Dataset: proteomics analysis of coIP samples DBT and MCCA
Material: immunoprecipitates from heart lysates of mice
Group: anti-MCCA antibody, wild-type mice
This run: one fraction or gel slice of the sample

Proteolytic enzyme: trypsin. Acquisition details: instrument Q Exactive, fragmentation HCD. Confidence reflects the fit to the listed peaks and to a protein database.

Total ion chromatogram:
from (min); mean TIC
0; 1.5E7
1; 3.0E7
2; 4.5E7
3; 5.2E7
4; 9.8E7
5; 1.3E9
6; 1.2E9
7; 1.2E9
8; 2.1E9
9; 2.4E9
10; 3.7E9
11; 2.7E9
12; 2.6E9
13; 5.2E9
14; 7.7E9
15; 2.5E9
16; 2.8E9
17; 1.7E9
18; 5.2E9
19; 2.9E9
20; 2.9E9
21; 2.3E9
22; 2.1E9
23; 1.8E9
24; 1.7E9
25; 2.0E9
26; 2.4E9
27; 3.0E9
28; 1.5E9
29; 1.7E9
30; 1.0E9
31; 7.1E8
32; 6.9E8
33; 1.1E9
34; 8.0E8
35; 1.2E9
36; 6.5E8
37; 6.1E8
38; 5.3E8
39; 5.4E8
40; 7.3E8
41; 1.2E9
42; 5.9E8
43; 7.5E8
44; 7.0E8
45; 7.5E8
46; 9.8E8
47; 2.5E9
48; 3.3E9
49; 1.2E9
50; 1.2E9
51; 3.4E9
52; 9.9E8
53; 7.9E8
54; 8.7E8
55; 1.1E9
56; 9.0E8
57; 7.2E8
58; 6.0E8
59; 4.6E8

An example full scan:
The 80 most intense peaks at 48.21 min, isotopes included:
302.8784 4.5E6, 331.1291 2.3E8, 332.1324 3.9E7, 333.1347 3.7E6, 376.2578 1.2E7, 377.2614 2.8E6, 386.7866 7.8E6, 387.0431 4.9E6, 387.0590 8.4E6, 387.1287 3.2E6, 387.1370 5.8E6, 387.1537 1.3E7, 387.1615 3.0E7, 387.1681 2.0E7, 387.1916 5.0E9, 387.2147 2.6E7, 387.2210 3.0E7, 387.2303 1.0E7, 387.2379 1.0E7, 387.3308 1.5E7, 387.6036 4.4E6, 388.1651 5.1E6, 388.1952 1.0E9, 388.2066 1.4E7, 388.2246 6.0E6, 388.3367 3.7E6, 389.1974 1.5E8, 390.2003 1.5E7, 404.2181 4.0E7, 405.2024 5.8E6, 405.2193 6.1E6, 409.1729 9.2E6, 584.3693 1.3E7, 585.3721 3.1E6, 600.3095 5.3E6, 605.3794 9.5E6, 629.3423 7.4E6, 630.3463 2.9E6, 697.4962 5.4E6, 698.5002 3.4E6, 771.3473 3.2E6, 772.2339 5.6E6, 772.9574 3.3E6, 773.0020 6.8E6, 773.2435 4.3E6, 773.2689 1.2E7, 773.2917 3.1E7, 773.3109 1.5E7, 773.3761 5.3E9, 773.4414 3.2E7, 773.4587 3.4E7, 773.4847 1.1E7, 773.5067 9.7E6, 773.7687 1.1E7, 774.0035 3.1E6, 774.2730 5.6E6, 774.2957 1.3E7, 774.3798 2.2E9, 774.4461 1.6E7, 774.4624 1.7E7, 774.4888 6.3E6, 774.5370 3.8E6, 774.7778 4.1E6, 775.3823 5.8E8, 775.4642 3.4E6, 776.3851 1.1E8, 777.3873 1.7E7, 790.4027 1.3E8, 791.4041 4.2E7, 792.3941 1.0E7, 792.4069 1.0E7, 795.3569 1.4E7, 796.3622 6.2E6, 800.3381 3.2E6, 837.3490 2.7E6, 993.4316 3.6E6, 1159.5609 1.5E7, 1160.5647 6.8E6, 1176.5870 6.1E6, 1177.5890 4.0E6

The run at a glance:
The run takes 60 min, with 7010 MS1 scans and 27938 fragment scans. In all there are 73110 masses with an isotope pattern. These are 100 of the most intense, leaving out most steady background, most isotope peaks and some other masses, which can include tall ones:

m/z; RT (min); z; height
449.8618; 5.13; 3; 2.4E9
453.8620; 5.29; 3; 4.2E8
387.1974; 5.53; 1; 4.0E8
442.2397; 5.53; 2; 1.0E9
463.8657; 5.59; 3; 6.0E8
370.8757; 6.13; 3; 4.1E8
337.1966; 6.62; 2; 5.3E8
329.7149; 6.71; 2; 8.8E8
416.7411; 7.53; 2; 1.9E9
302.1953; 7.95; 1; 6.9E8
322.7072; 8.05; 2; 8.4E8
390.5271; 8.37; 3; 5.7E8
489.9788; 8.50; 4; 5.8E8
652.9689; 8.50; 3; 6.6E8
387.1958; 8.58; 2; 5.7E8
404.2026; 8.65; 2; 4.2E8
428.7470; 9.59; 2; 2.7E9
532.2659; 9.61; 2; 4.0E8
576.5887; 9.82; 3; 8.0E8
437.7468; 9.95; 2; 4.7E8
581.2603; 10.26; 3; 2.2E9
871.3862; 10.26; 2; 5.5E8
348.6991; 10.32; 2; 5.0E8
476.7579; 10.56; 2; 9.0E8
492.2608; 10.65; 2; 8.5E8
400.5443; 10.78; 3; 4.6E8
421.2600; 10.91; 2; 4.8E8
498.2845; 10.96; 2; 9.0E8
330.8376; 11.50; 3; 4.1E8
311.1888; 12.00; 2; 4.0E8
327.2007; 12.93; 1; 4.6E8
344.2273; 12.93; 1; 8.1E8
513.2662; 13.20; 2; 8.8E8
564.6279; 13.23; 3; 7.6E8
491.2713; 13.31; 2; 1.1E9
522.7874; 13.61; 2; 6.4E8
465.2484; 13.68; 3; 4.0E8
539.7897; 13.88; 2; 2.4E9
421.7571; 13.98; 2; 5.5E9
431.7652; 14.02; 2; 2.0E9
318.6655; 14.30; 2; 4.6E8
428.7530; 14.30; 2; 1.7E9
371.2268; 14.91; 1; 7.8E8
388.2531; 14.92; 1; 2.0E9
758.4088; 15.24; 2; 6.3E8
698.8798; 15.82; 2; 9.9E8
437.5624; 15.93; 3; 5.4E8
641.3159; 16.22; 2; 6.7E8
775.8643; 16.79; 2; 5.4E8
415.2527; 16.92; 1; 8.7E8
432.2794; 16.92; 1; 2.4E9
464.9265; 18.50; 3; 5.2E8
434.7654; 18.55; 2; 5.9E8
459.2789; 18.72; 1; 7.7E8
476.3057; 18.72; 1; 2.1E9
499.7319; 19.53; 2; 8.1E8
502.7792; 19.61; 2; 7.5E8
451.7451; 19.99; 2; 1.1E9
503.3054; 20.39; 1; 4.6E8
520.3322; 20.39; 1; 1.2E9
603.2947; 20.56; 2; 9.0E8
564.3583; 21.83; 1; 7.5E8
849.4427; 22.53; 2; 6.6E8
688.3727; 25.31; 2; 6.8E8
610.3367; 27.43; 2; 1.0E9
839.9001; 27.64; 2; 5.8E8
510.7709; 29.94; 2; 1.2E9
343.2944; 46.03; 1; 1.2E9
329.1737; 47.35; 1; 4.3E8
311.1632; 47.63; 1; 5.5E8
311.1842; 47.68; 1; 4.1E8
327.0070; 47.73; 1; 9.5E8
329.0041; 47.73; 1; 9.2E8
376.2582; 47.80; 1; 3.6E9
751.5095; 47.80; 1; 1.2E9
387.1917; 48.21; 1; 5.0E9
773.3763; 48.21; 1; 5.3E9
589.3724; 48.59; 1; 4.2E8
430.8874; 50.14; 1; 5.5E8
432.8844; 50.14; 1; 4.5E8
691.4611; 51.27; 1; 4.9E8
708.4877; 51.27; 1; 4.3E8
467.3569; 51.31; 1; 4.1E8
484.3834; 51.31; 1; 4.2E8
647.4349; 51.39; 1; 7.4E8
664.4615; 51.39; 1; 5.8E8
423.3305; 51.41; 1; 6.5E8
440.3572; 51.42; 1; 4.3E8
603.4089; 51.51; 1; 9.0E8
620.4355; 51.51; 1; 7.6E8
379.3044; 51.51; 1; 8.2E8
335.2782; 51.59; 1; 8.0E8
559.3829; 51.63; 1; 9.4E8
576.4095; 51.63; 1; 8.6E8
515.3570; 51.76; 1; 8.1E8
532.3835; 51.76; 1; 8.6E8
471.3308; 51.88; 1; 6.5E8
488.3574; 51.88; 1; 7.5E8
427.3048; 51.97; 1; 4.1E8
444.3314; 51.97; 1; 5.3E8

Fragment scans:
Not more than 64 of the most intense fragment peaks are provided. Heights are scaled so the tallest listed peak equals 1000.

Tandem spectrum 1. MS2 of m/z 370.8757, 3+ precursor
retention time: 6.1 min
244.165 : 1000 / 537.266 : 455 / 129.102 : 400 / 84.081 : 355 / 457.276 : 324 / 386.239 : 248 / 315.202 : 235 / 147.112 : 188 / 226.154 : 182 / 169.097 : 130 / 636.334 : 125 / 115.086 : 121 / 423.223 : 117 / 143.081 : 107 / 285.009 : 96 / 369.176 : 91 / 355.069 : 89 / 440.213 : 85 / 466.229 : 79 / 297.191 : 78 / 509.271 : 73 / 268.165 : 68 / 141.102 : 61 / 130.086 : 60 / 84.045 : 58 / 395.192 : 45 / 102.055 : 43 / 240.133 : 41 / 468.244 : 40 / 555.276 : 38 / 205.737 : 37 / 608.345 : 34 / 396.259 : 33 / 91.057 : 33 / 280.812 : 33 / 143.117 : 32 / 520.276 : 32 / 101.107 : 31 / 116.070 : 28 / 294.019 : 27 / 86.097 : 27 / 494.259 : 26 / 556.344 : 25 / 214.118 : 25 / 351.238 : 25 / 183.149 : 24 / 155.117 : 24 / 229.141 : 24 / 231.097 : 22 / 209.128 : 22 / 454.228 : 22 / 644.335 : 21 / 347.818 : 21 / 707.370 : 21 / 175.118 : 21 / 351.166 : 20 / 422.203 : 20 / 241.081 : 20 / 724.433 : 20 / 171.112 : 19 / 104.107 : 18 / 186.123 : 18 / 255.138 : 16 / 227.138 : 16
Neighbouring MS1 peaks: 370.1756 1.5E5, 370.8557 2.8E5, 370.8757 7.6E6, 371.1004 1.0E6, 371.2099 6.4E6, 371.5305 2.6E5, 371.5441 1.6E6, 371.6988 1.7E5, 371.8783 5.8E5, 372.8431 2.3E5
Assignments: 147.112 (y1) | 244.165 (y2) | 315.202 (y3) | 386.239 (y4) | 457.276 (y5) | 229.141 (y5++) | 556.344 (y6) | 724.433 (y8) | 555.276 (b5) | 129.102 (y1-H2O) | 130.086 (y1-NH3) | 226.154 (y2-H2O) | 227.138 (y2-NH3) | 297.191 (y3-H2O) | 241.081 (b2-H2O) | 369.176 (b3-H2O) | 466.229 (b4-H2O) | 537.266 (b5-H2O) | 636.334 (b6-H2O) | 707.370 (b7-H2O) | 102.055 (a1) | 231.097 (a2) | 115.086 (int AA-CO) | 141.102 (int PA-CO) | 143.081 (int AA) | 143.117 (int AV-CO) | 169.097 (int PA) | 171.112 (int AV) | 214.118 (int AAA) | 240.133 (int AAP) | 268.165 (int PAV) | 396.259 (int KPAV) | 84.045 (imm(E-H2O)) | 84.081 (imm(K-NH3)) | 101.107 (imm(K))
Peptide call: EEKPAVAAAPK, near certain, 99%
Protein: Alpha-crystallin B chain (Cryab, P23927)

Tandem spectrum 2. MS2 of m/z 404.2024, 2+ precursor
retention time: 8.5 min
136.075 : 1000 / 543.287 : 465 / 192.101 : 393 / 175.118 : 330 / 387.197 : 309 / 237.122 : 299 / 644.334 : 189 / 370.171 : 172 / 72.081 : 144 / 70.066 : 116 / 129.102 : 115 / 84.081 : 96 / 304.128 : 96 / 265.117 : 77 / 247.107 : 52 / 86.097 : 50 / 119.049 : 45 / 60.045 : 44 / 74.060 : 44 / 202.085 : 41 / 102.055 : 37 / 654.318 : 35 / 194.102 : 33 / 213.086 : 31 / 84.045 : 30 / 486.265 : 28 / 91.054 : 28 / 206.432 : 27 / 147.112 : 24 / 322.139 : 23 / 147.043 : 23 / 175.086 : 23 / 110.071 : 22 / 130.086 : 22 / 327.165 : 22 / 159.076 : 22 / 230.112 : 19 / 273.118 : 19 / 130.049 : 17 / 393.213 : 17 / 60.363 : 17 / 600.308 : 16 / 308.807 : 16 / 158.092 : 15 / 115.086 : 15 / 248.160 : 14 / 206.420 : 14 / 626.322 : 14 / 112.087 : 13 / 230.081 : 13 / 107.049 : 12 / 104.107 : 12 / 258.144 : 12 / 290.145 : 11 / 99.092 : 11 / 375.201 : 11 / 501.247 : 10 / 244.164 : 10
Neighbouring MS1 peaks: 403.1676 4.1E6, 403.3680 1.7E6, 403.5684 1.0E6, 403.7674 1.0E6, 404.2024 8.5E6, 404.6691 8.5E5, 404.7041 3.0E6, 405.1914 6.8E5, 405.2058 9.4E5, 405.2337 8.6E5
Assignments: 175.118 (y1) | 290.145 (y2) | 387.197 (y3) | 486.265 (y4) | 543.287 (y5) | 644.334 (y6) | 265.117 (b2) | 322.139 (b3) | 158.092 (y1-NH3) | 273.118 (y2-NH3) | 370.171 (y3-NH3) | 626.322 (y6-H2O) | 247.107 (b2-H2O) | 304.128 (b3-H2O) | 237.122 (a2) | 159.076 (int TG) | 213.086 (int PD) | 258.144 (int TGV) | 70.066 (imm(P)) | 72.081 (imm(V)) | 74.060 (imm(T)) | 112.087 (imm(R-NH3)) | 136.075 (imm(Y))
Peptide call: YTGVPDR, near certain, 99%
Protein: Immunoglobulin kappa chain variable 6-17 (Igkv6-17, P01633) (or a close relative)

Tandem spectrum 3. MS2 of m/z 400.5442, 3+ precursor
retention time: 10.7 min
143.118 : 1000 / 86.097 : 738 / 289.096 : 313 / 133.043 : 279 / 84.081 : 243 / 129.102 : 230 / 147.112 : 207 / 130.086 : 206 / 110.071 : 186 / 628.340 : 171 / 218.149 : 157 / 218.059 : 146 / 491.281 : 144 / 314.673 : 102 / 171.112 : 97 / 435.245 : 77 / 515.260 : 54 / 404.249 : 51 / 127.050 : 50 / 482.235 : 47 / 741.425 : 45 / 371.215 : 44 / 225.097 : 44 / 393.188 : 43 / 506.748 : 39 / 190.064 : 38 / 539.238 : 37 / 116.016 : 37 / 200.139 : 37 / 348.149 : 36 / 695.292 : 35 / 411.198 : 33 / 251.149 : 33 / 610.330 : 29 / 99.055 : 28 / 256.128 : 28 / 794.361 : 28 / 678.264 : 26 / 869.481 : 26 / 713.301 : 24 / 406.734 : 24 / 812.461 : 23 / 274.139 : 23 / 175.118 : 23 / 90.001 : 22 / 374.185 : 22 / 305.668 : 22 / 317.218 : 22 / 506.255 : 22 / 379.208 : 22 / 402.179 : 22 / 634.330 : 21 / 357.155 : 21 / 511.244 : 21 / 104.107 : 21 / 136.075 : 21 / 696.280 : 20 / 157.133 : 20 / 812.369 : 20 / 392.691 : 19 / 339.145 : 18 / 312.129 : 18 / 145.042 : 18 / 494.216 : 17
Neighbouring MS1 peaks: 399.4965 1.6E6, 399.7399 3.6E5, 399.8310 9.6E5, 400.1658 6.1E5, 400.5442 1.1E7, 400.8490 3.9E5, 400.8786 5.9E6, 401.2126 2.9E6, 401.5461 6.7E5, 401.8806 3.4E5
Assignments: 147.112 (y1) | 218.149 (y2) | 317.218 (y3) | 404.249 (y4) | 491.281 (y5) | 628.340 (y6) | 314.673 (y6++) | 741.425 (y7) | 371.215 (y7++) | 812.461 (y8) | 406.734 (y8++) | 869.481 (y9) | 435.245 (y9++) | 515.260 (y10++) | 171.112 (b2) | 129.102 (y1-H2O) | 130.086 (y1-NH3) | 200.139 (y2-H2O) | 610.330 (y6-H2O) | 305.668 (y6-H2O++) | 506.255 (y10-H2O++) | 506.748 (y10-NH3++) | 143.118 (a2) | 190.064 (int C[Carbamidomethyl]G-CO) | 218.059 (int C[Carbamidomethyl]G) | 225.097 (int HS) | 251.149 (int IH) | 256.128 (int SSV-H2O) | 274.139 (int SSV) | 289.096 (int C[Carbamidomethyl]GA) | 312.129 (int HSS) | 379.208 (int GAIH) | 402.179 (int LC[Carbamidomethyl]GA) | 411.198 (int HSSV) | 84.081 (imm(K-NH3)) | 86.097 (imm(L/I)) | 110.071 (imm(H)) | 133.043 (imm(C(cam)))
Peptide call: GLC[Carbamidomethyl]GAIHSSVAK, near certain, 99%
Protein: ATP synthase F(1) complex subunit gamma, mitochondrial (Atp5f1c, Q91VR2)

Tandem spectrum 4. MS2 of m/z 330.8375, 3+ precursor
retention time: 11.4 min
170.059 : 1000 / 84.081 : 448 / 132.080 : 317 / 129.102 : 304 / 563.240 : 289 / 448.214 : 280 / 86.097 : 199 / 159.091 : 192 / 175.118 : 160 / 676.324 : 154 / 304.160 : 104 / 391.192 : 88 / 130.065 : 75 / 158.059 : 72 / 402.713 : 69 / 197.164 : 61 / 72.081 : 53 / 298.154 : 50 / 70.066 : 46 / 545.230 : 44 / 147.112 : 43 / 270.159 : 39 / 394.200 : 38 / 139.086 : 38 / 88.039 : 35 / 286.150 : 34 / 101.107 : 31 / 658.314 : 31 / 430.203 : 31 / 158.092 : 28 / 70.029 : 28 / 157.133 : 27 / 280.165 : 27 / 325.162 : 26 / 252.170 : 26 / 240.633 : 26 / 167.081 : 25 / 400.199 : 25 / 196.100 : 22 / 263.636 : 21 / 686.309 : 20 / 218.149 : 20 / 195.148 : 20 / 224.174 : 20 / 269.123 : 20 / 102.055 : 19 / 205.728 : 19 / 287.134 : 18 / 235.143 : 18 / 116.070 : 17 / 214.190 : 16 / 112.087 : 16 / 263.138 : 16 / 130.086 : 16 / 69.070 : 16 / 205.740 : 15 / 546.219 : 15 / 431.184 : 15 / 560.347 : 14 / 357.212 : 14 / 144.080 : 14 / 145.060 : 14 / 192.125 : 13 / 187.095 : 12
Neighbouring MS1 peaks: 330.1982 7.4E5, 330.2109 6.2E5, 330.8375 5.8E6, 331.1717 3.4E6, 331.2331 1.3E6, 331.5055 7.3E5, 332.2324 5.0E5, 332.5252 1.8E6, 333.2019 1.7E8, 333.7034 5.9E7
Assignments: 175.118 (y1) | 304.160 (y2) | 391.192 (y3) | 196.100 (y3++) | 448.214 (y4) | 563.240 (y5) | 676.324 (y6) | 402.713 (y7++) | 158.092 (b2++) | 286.150 (y2-H2O) | 287.134 (y2-NH3) | 187.095 (y3-H2O++) | 430.203 (y4-H2O) | 431.184 (y4-NH3) | 545.230 (y5-H2O) | 546.219 (y5-NH3) | 658.314 (y6-H2O) | 394.200 (y7-NH3++) | 298.154 (b2-NH3) | 263.636 (b4-NH3++) | 325.162 (prec-NH3+++) | 357.212 (int KID) | 84.081 (imm(K-NH3)) | 86.097 (imm(L/I)) | 88.039 (imm(D)) | 101.107 (imm(K)) | 102.055 (imm(E)) | 112.087 (imm(R-NH3)) | 159.091 (imm(W))
Peptide call: WKIDGSER, near certain, 99%
Protein: Immunoglobulin kappa constant (Igkc, P01837)

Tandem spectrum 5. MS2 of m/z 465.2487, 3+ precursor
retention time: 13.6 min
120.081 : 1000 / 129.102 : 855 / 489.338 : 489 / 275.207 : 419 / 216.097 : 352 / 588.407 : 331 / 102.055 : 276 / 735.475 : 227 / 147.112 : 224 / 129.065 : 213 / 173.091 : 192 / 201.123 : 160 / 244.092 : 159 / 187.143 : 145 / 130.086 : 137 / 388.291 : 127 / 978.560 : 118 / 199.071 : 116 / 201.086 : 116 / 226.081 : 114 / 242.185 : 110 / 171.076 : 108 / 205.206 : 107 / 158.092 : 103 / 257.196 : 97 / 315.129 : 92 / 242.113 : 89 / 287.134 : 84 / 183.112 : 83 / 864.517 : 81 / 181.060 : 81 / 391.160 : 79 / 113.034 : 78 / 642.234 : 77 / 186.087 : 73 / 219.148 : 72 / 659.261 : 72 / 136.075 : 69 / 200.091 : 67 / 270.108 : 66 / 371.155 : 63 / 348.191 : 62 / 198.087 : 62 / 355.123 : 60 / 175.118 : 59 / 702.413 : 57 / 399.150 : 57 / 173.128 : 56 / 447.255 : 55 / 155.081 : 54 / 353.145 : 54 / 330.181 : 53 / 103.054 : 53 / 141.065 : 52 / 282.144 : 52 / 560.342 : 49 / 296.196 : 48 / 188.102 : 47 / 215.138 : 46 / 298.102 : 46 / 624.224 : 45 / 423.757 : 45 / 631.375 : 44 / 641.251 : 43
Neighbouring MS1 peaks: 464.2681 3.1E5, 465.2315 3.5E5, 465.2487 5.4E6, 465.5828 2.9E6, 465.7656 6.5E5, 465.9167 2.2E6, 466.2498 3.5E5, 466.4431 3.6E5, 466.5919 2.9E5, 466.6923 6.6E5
Assignments: 147.112 (y1) | 275.207 (y2) | 388.291 (y3) | 489.338 (y4) | 588.407 (y5) | 735.475 (y6) | 864.517 (y7) | 978.560 (y8) | 216.097 (b2) | 287.134 (b3) | 659.261 (b6) | 129.102 (y1-H2O) | 130.086 (y1-NH3) | 257.196 (y2-H2O) | 423.757 (y7-H2O++) | 198.087 (b2-H2O) | 199.071 (b2-NH3) | 270.108 (b3-NH3) | 399.150 (b4-NH3) | 641.251 (b6-H2O) | 642.234 (b6-NH3) | 188.102 (a2) | 158.092 (int NA-CO) | 173.091 (int AE-CO) | 173.128 (int VT-CO) | 183.112 (int VT-H2O) | 186.087 (int NA) | 187.143 (int TI-CO) | 201.086 (int AE) | 201.123 (int VT) | 215.138 (int TI) | 226.081 (int EN-H2O) | 242.185 (int IK) | 244.092 (int EN) | 315.129 (int NAE) | 330.181 (int FVT-H2O) | 348.191 (int FVT) | 391.160 (int NEF) | 102.055 (imm(E)) | 120.081 (imm(F))
Peptide call: TNAENEFVTIKK, near certain, 99%
Protein: Keratin, type II cytoskeletal 1 (KRT1, P04264, Homo sapiens) (or a close relative), a common contaminant

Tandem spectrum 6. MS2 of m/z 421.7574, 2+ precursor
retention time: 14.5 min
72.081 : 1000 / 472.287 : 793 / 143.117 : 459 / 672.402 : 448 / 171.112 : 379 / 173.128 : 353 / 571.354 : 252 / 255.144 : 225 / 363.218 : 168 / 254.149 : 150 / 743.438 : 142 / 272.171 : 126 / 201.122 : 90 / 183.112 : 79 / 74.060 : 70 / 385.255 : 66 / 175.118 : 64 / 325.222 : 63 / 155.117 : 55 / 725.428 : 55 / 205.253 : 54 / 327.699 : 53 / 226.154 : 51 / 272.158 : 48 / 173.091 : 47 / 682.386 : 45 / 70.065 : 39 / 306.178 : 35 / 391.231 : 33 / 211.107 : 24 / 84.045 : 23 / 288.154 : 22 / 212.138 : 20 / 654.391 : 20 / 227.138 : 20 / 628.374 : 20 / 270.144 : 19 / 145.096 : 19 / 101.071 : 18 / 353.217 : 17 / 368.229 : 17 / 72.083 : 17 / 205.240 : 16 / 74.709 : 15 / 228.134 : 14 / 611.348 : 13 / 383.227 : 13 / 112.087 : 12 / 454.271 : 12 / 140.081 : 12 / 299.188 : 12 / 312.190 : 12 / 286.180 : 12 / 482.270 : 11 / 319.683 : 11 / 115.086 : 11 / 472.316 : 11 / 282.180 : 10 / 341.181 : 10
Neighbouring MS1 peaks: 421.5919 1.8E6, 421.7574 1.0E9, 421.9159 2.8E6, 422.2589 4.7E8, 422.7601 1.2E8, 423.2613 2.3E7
Assignments: 175.118 (y1) | 272.171 (y2) | 385.255 (y3) | 472.287 (y4) | 286.180 (y5++) | 672.402 (y6) | 743.438 (y7) | 171.112 (b2) | 272.158 (b3) | 255.144 (y2-NH3) | 368.229 (y3-NH3) | 454.271 (y4-H2O) | 228.134 (y4-NH3++) | 654.391 (y6-H2O) | 327.699 (y6-H2O++) | 725.428 (y7-H2O) | 363.218 (y7-H2O++) | 254.149 (b3-H2O) | 353.217 (b4-H2O) | 143.117 (a2) | 145.096 (int AT-CO) | 173.091 (int AT) | 173.128 (int TV-CO) | 183.112 (int TV-H2O) | 201.122 (int TV) | 270.144 (int TVS-H2O) | 288.154 (int TVS) | 70.065 (imm(P)) | 72.081 (imm(V)) | 74.060 (imm(T)) | 112.087 (imm(R-NH3))
Peptide call: VATVSLPR, near certain, 99%
Protein: Trypsin (P00761, Sus scrofa), a common contaminant

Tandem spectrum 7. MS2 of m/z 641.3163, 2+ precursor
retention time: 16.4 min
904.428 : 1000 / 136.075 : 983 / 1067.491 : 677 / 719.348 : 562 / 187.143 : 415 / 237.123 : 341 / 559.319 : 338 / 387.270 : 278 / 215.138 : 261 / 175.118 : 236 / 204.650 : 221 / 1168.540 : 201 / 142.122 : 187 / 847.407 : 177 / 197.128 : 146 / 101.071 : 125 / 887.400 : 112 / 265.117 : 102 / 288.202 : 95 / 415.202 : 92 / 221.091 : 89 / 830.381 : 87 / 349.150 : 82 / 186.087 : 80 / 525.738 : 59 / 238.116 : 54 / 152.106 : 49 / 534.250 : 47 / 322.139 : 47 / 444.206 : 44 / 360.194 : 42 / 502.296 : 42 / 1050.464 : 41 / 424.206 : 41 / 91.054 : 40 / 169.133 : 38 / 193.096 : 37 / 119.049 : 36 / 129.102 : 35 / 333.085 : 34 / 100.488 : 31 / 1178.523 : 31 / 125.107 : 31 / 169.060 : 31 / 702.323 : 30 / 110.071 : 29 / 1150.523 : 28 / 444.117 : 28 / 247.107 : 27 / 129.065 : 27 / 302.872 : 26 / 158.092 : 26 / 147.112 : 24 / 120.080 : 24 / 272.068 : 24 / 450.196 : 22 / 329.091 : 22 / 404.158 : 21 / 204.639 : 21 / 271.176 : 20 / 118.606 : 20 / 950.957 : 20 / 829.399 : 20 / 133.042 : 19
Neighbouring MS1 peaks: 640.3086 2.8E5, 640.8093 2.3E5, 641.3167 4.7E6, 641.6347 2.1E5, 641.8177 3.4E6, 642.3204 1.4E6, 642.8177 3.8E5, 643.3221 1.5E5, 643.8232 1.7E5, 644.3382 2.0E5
Assignments: 175.118 (y1) | 288.202 (y2) | 387.270 (y3) | 502.296 (y4) | 559.319 (y5) | 719.348 (y6) | 847.407 (y7) | 424.206 (y7++) | 904.428 (y8) | 1067.491 (y9) | 534.250 (y9++) | 1168.540 (y10) | 215.138 (b2) | 158.092 (y1-NH3) | 271.176 (y2-NH3) | 702.323 (y6-NH3) | 829.399 (y7-H2O) | 830.381 (y7-NH3) | 415.202 (y7-H2O++) | 887.400 (y8-NH3) | 444.206 (y8-NH3++) | 1050.464 (y9-NH3) | 525.738 (y9-NH3++) | 1150.523 (y10-H2O) | 197.128 (b2-H2O) | 360.194 (b3-H2O) | 187.143 (a2) | 186.087 (int GQ) | 193.096 (int YG-CO) | 221.091 (int YG) | 237.123 (int TY-CO) | 247.107 (int TY-H2O) | 265.117 (int TY) | 322.139 (int TYG) | 333.085 (int C[Carbamidomethyl]GD) | 349.150 (int YGQ) | 450.196 (int TYGQ) | 101.071 (imm(Q)) | 133.042 (imm(C(cam))) | 136.075 (imm(Y))
Peptide call: ITYGQC[Carbamidomethyl]GDVLR, near certain, 99%
Protein: Myosin light chain 3 (Myl3, P09542) (or a close relative)

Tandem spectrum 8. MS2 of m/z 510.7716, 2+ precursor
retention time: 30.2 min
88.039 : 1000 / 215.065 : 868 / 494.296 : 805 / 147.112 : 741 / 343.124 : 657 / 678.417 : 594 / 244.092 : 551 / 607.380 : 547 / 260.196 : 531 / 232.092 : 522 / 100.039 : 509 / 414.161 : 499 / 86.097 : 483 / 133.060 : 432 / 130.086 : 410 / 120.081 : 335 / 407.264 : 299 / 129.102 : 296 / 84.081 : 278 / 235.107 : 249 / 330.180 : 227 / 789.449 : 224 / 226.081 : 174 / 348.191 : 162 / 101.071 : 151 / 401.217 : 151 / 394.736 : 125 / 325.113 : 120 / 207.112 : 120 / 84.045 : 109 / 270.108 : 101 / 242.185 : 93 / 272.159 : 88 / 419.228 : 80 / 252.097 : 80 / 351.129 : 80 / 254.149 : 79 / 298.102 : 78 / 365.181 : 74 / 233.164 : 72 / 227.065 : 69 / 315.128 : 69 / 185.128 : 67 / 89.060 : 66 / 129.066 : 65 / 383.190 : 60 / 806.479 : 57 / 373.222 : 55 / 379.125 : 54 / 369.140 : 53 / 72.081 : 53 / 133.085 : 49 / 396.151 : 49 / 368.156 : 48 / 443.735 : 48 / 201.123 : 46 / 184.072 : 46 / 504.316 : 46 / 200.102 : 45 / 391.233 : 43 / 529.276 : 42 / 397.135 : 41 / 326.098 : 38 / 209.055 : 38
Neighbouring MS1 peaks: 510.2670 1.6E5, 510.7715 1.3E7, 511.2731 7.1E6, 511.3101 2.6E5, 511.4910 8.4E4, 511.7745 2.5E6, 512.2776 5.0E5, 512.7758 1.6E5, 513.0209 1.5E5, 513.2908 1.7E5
Assignments: 147.112 (y1) | 260.196 (y2) | 407.264 (y3) | 494.296 (y4) | 607.380 (y5) | 678.417 (y6) | 806.479 (y7) | 100.039 (b1) | 215.065 (b2) | 343.124 (b3) | 414.161 (b4) | 129.102 (y1-H2O) | 130.086 (y1-NH3) | 242.185 (y2-H2O) | 789.449 (y7-NH3) | 394.736 (y7-H2O++) | 325.113 (b3-H2O) | 326.098 (b3-NH3) | 396.151 (b4-H2O) | 397.135 (b4-NH3) | 315.128 (a3) | 185.128 (int AL) | 200.102 (int QA) | 201.123 (int LS) | 207.112 (int SF-CO) | 235.107 (int SF) | 244.092 (int DQ) | 254.149 (int ALS-H2O) | 272.159 (int ALS) | 330.180 (int LSF-H2O) | 348.191 (int LSF) | 419.228 (int ALSF) | 84.045 (imm(Q-NH3)) | 84.081 (imm(K-NH3)) | 86.097 (imm(L/I)) | 88.039 (imm(D)) | 101.071 (imm(Q)) | 120.081 (imm(F))
Peptide call: [Acetyl]-GDQALSFLK, near certain, 99%
Protein: ADP/ATP translocase 1 (Slc25a4, P48962)

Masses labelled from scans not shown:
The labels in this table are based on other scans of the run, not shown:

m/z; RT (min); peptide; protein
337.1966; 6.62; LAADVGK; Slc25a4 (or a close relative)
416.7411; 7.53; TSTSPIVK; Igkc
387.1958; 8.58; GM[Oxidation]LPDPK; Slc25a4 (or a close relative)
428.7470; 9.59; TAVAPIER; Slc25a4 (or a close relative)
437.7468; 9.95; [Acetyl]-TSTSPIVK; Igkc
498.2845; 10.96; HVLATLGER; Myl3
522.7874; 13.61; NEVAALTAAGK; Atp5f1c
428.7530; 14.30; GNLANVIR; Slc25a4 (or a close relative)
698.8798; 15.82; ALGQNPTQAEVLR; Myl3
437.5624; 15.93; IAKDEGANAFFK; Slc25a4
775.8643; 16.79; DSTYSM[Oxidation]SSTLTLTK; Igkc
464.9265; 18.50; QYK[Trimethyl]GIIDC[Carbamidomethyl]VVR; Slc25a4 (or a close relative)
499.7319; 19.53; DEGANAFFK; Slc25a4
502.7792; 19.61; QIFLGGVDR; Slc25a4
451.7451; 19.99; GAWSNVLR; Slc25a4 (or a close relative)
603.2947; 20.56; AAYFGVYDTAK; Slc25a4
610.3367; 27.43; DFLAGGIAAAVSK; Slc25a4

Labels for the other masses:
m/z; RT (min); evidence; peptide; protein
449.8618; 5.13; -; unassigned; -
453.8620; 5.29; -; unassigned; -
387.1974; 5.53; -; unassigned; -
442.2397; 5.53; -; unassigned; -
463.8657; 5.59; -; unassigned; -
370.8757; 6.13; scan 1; EEKPAVAAAPK; Cryab
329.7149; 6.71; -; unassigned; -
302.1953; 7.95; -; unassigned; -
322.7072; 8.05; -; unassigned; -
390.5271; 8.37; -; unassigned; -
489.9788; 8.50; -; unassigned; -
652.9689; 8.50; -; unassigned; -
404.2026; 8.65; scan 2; YTGVPDR; Igkv6-17 (or a close relative)
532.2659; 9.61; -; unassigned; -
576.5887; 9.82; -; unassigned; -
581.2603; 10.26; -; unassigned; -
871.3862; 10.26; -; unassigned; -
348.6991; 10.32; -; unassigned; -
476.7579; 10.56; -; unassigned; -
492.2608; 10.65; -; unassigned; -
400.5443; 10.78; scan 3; GLC[Carbamidomethyl]GAIHSSVAK; Atp5f1c
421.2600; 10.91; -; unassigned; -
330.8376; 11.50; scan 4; WKIDGSER; Igkc
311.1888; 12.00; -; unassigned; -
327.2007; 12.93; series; likely an ethoxylated polymer, in a series with steps of C2H4O; -
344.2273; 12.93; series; likely an ethoxylated polymer, in a series with steps of C2H4O; -
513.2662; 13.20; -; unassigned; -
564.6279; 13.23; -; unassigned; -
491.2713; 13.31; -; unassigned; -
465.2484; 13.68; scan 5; TNAENEFVTIKK; KRT1 of Homo sapiens (or a close relative), a contaminant
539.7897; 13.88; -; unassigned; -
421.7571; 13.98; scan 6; VATVSLPR; Trypsin (P00761) of Sus scrofa, a contaminant
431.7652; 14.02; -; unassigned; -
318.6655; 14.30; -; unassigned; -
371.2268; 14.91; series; likely an ethoxylated polymer, in a series with steps of C2H4O; -
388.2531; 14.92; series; likely an ethoxylated polymer, in a series with steps of C2H4O; -
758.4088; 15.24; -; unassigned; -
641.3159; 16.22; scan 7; ITYGQC[Carbamidomethyl]GDVLR; Myl3 (or a close relative)
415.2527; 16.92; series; likely an ethoxylated polymer, in a series with steps of C2H4O; -
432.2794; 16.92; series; likely an ethoxylated polymer, in a series with steps of C2H4O; -
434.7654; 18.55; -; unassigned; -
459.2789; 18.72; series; likely an ethoxylated polymer, in a series with steps of C2H4O; -
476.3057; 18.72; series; likely an ethoxylated polymer, in a series with steps of C2H4O; -
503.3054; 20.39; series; likely an ethoxylated polymer, in a series with steps of C2H4O; -
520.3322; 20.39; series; likely an ethoxylated polymer, in a series with steps of C2H4O; -
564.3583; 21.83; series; likely an ethoxylated polymer, in a series with steps of C2H4O; -
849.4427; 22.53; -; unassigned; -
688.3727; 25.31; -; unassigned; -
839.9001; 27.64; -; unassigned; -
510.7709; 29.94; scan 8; [Acetyl]-GDQALSFLK; Slc25a4
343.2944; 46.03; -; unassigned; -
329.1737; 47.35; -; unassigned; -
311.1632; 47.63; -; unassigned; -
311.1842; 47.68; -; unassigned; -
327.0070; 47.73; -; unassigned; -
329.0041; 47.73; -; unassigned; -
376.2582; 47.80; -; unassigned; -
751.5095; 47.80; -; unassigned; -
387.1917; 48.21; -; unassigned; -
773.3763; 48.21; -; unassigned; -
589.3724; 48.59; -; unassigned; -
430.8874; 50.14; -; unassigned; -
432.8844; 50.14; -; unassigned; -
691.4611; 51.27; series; likely an ethoxylated polymer, in a series with steps of C2H4O; -
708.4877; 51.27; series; likely an ethoxylated polymer, in a series with steps of C2H4O; -
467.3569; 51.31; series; likely an ethoxylated polymer, in a series with steps of C2H4O; -
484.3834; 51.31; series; likely an ethoxylated polymer, in a series with steps of C2H4O; -
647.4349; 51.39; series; likely an ethoxylated polymer, in a series with steps of C2H4O; -
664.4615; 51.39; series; likely an ethoxylated polymer, in a series with steps of C2H4O; -
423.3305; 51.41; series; likely an ethoxylated polymer, in a series with steps of C2H4O; -
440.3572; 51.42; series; likely an ethoxylated polymer, in a series with steps of C2H4O; -
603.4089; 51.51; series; likely an ethoxylated polymer, in a series with steps of C2H4O; -
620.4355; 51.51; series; likely an ethoxylated polymer, in a series with steps of C2H4O; -
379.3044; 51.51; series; likely an ethoxylated polymer, in a series with steps of C2H4O; -
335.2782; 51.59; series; likely an ethoxylated polymer, in a series with steps of C2H4O; -
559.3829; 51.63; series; likely an ethoxylated polymer, in a series with steps of C2H4O; -
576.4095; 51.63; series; likely an ethoxylated polymer, in a series with steps of C2H4O; -
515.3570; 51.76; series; likely an ethoxylated polymer, in a series with steps of C2H4O; -
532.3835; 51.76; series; likely an ethoxylated polymer, in a series with steps of C2H4O; -
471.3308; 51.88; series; likely an ethoxylated polymer, in a series with steps of C2H4O; -
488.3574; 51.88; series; likely an ethoxylated polymer, in a series with steps of C2H4O; -
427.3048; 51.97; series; likely an ethoxylated polymer, in a series with steps of C2H4O; -
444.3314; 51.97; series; likely an ethoxylated polymer, in a series with steps of C2H4O; -

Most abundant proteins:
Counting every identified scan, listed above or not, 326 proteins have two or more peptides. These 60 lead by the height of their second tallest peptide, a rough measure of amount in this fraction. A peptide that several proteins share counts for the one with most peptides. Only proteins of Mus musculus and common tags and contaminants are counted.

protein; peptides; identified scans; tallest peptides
ADP/ATP translocase 1 (Slc25a4, P48962); 49; 270; 2.7E9 1.7E9 1.5E9
Myosin light chain 3 (Myl3, P09542); 27; 121; 9.9E8 9.0E8 6.8E8
Immunoglobulin kappa constant (Igkc, P01837); 28; 176; 1.9E9 5.4E8 5.4E8
ATP synthase F(1) complex subunit gamma, mitochondrial (Atp5f1c, Q91VR2); 23; 79; 6.4E8 4.6E8 3.8E8
Keratin, type II cytoskeletal 1 (KRT1, P04264, Homo sapiens), a common contaminant; 65; 181; 4.2E8 4.0E8 2.4E8
Keratin, type I cytoskeletal 10 (KRT10, P13645, Homo sapiens), a common contaminant; 67; 168; 3.6E8 3.3E8 2.5E8
Alpha-crystallin B chain (Cryab, P23927); 20; 76; 4.1E8 3.3E8 2.1E8
Keratin, type II cytoskeletal 2 epidermal (KRT2, P35908, Homo sapiens), a common contaminant; 53; 92; 3.5E8 2.0E8 9.3E7
Solute carrier family 25 member 3 (Slc25a3, Q8VEM8); 16; 65; 2.7E8 1.8E8 1.2E8
Troponin I, cardiac muscle (Tnni3, P48787); 17; 52; 2.2E8 1.7E8 1.4E8
ATP synthase peripheral stalk subunit b, mitochondrial (Atp5pb, Q9CQQ7); 17; 49; 3.0E8 1.7E8 1.1E8
ADP/ATP translocase 2 (Slc25a5, P51881); 11; 26; 1.3E8 1.3E8 8.4E7
Cytochrome b-c1 complex subunit Rieske, mitochondrial (Uqcrfs1, Q9CR68); 14; 33; 1.2E8 1.0E8 8.2E7
Trypsin (P00761, Sus scrofa), a common contaminant; 10; 62; 5.5E9 9.4E7 2.4E7
Immunoglobulin G-binding protein G (spg, P06654, Streptococcus sp.), a common contaminant; 10; 24; 2.2E8 9.1E7 2.9E7
ATP synthase peripheral stalk subunit OSCP, mitochondrial (Atp5po, Q9DB20); 13; 44; 1.1E8 8.3E7 6.2E7
Enoyl-CoA delta isomerase 1, mitochondrial (Eci1, P42125); 13; 52; 1.0E8 7.2E7 6.4E7
Immunoglobulin heavy constant gamma 2A (Ighg2a, P01865) (or a close relative); 15; 36; 7.3E7 7.1E7 3.3E7
Electron transfer flavoprotein subunit beta (Etfb, Q9DCW4); 15; 33; 6.9E7 6.7E7 6.6E7
Keratin, type I cytoskeletal 9 (KRT9, P35527, Homo sapiens), a common contaminant; 29; 53; 7.7E7 6.5E7 3.5E7
Immunoglobulin kappa chain variable 6-17 (Igkv6-17, P01633); 7; 9; 4.2E8 6.5E7 1.6E7
Mitochondrial 2-oxoglutarate/malate carrier protein (Slc25a11, Q9CR62); 21; 70; 1.4E8 6.4E7 6.0E7
Cysteine and glycine-rich protein 3 (Csrp3, P50462); 11; 28; 7.2E7 5.8E7 2.0E7
Ig kappa chain V-II region 17S29.1 (P03976); 16; 56; 3.7E9 4.3E7 3.9E7
Glutamine amidotransferase-like class 1 domain-containing protein 3, mitochondrial (Gatd3, Q9D172); 9; 15; 5.1E7 4.2E7 3.4E7
Keratin, type II cytoskeletal 5 (KRT5, P13647, Homo sapiens), a common contaminant; 26; 37; 7.8E7 3.8E7 3.6E7
D-beta-hydroxybutyrate dehydrogenase, mitochondrial (Bdh1, Q80XN0); 12; 27; 3.8E7 3.7E7 2.8E7
Mitochondrial carnitine/acylcarnitine carrier protein (Slc25a20, Q9Z2Z6); 16; 24; 4.1E7 3.7E7 3.1E7
Enoyl-CoA hydratase, mitochondrial (Echs1, Q8BH95); 15; 22; 3.8E7 3.4E7 2.9E7
Succinate dehydrogenase [ubiquinone] iron-sulfur subunit, mitochondrial (Sdhb, Q9CQA3); 12; 20; 4.3E7 3.4E7 2.4E7
ATP synthase peripheral stalk subunit d, mitochondrial (Atp5pd, Q9DCX2); 12; 22; 5.7E7 3.3E7 2.9E7
Anti-lox-1 15C4 light chain (A0A097PUG4); 7; 19; 3.1E7 3.1E7 1.3E7
Actin, alpha cardiac muscle 1 (Actc1, P68033) (or a close relative); 15; 18; 3.3E7 3.1E7 2.0E7
Small ribosomal subunit protein uS4 (Rps9, Q6ZWN5); 14; 21; 3.2E7 2.7E7 2.1E7
GTP-binding nuclear protein Ran (Ran, P62827); 6; 10; 3.9E7 2.7E7 1.4E7
Protein NipSnap homolog 2 (Nipsnap2, O55126); 11; 19; 3.0E7 2.6E7 2.5E7
Triosephosphate isomerase (Tpi1, P17751); 12; 18; 3.6E7 2.6E7 2.1E7
Anti-human Langerin 2G3 lambda chain (G0YP42); 8; 15; 5.4E7 2.6E7 1.8E7
Small ribosomal subunit protein eS4 (Rps4x, P62702); 16; 28; 7.0E7 2.5E7 2.4E7
Ig-like domain-containing protein (Q5XFY8); 7; 16; 3.3E7 2.5E7 1.8E7
Cytochrome c oxidase subunit 2 (Mtco2, P00405); 5; 10; 3.7E7 2.4E7 5.9E6
Igk protein (Igk, I6L978); 3; 3; 7.4E7 2.4E7 8.3E6
MICOS complex subunit Mic19 (Chchd3, Q9CRB9); 11; 13; 3.1E7 2.3E7 1.5E7
Hornerin (HRNR, Q86YZ3, Homo sapiens), a common contaminant; 5; 8; 2.4E7 2.3E7 4.2E6
Myosin light chain 4 (Myl4, P09541); 9; 16; 2.7E7 2.2E7 2.2E7
Heat shock protein beta-1 (Hspb1, P14602); 17; 33; 2.3E7 2.1E7 1.9E7
3-hydroxyacyl-CoA dehydrogenase type-2 (Hsd17b10, O08756); 14; 22; 6.5E7 2.1E7 1.9E7
Myosin light polypeptide 6 (Myl6, Q60605); 7; 10; 2.5E7 2.1E7 8.9E6
Keratin, type I cytoskeletal 14 (KRT14, P02533, Homo sapiens), a common contaminant; 22; 31; 2.1E7 2.0E7 1.9E7
Peroxiredoxin-1 (Prdx1, P35700); 6; 8; 8.3E7 2.0E7 1.9E7
Four and a half LIM domains protein 2 (Fhl2, O70433); 15; 18; 2.6E7 1.9E7 6.5E6
Immunoglobulin kappa variable 6-15 (Igkv6-15, A0A140T8M5); 4; 6; 2.5E7 1.8E7 9.0E6
Thioredoxin-dependent peroxide reductase, mitochondrial (Prdx3, P20108); 6; 12; 2.0E7 1.7E7 5.6E6
PDZ and LIM domain 5 (Pdlim5, Q9CRA2); 12; 22; 3.0E7 1.6E7 1.4E7
Small ribosomal subunit protein uS3 (Rps3, P62908); 20; 22; 2.2E7 1.5E7 1.3E7
Albumin (ALB, P02769, Bos taurus), a common contaminant; 14; 18; 1.7E7 1.5E7 7.2E6
Adenylate kinase isoenzyme 1 (Ak1, Q9R0Y5); 11; 18; 2.5E7 1.5E7 1.4E7
Mitochondrial coenzyme A transporter SLC25A42 (Slc25a42, Q8R0Y8); 11; 16; 1.6E7 1.5E7 1.4E7
2-methoxy-6-polyprenyl-1,4-benzoquinol methylase, mitochondrial (Coq5, Q9CXI0); 8; 10; 1.7E7 1.5E7 1.1E7
ATP synthase F(1) complex subunit alpha, mitochondrial (Atp5f1a, Q03265); 19; 21; 1.5E7 1.4E7 1.2E7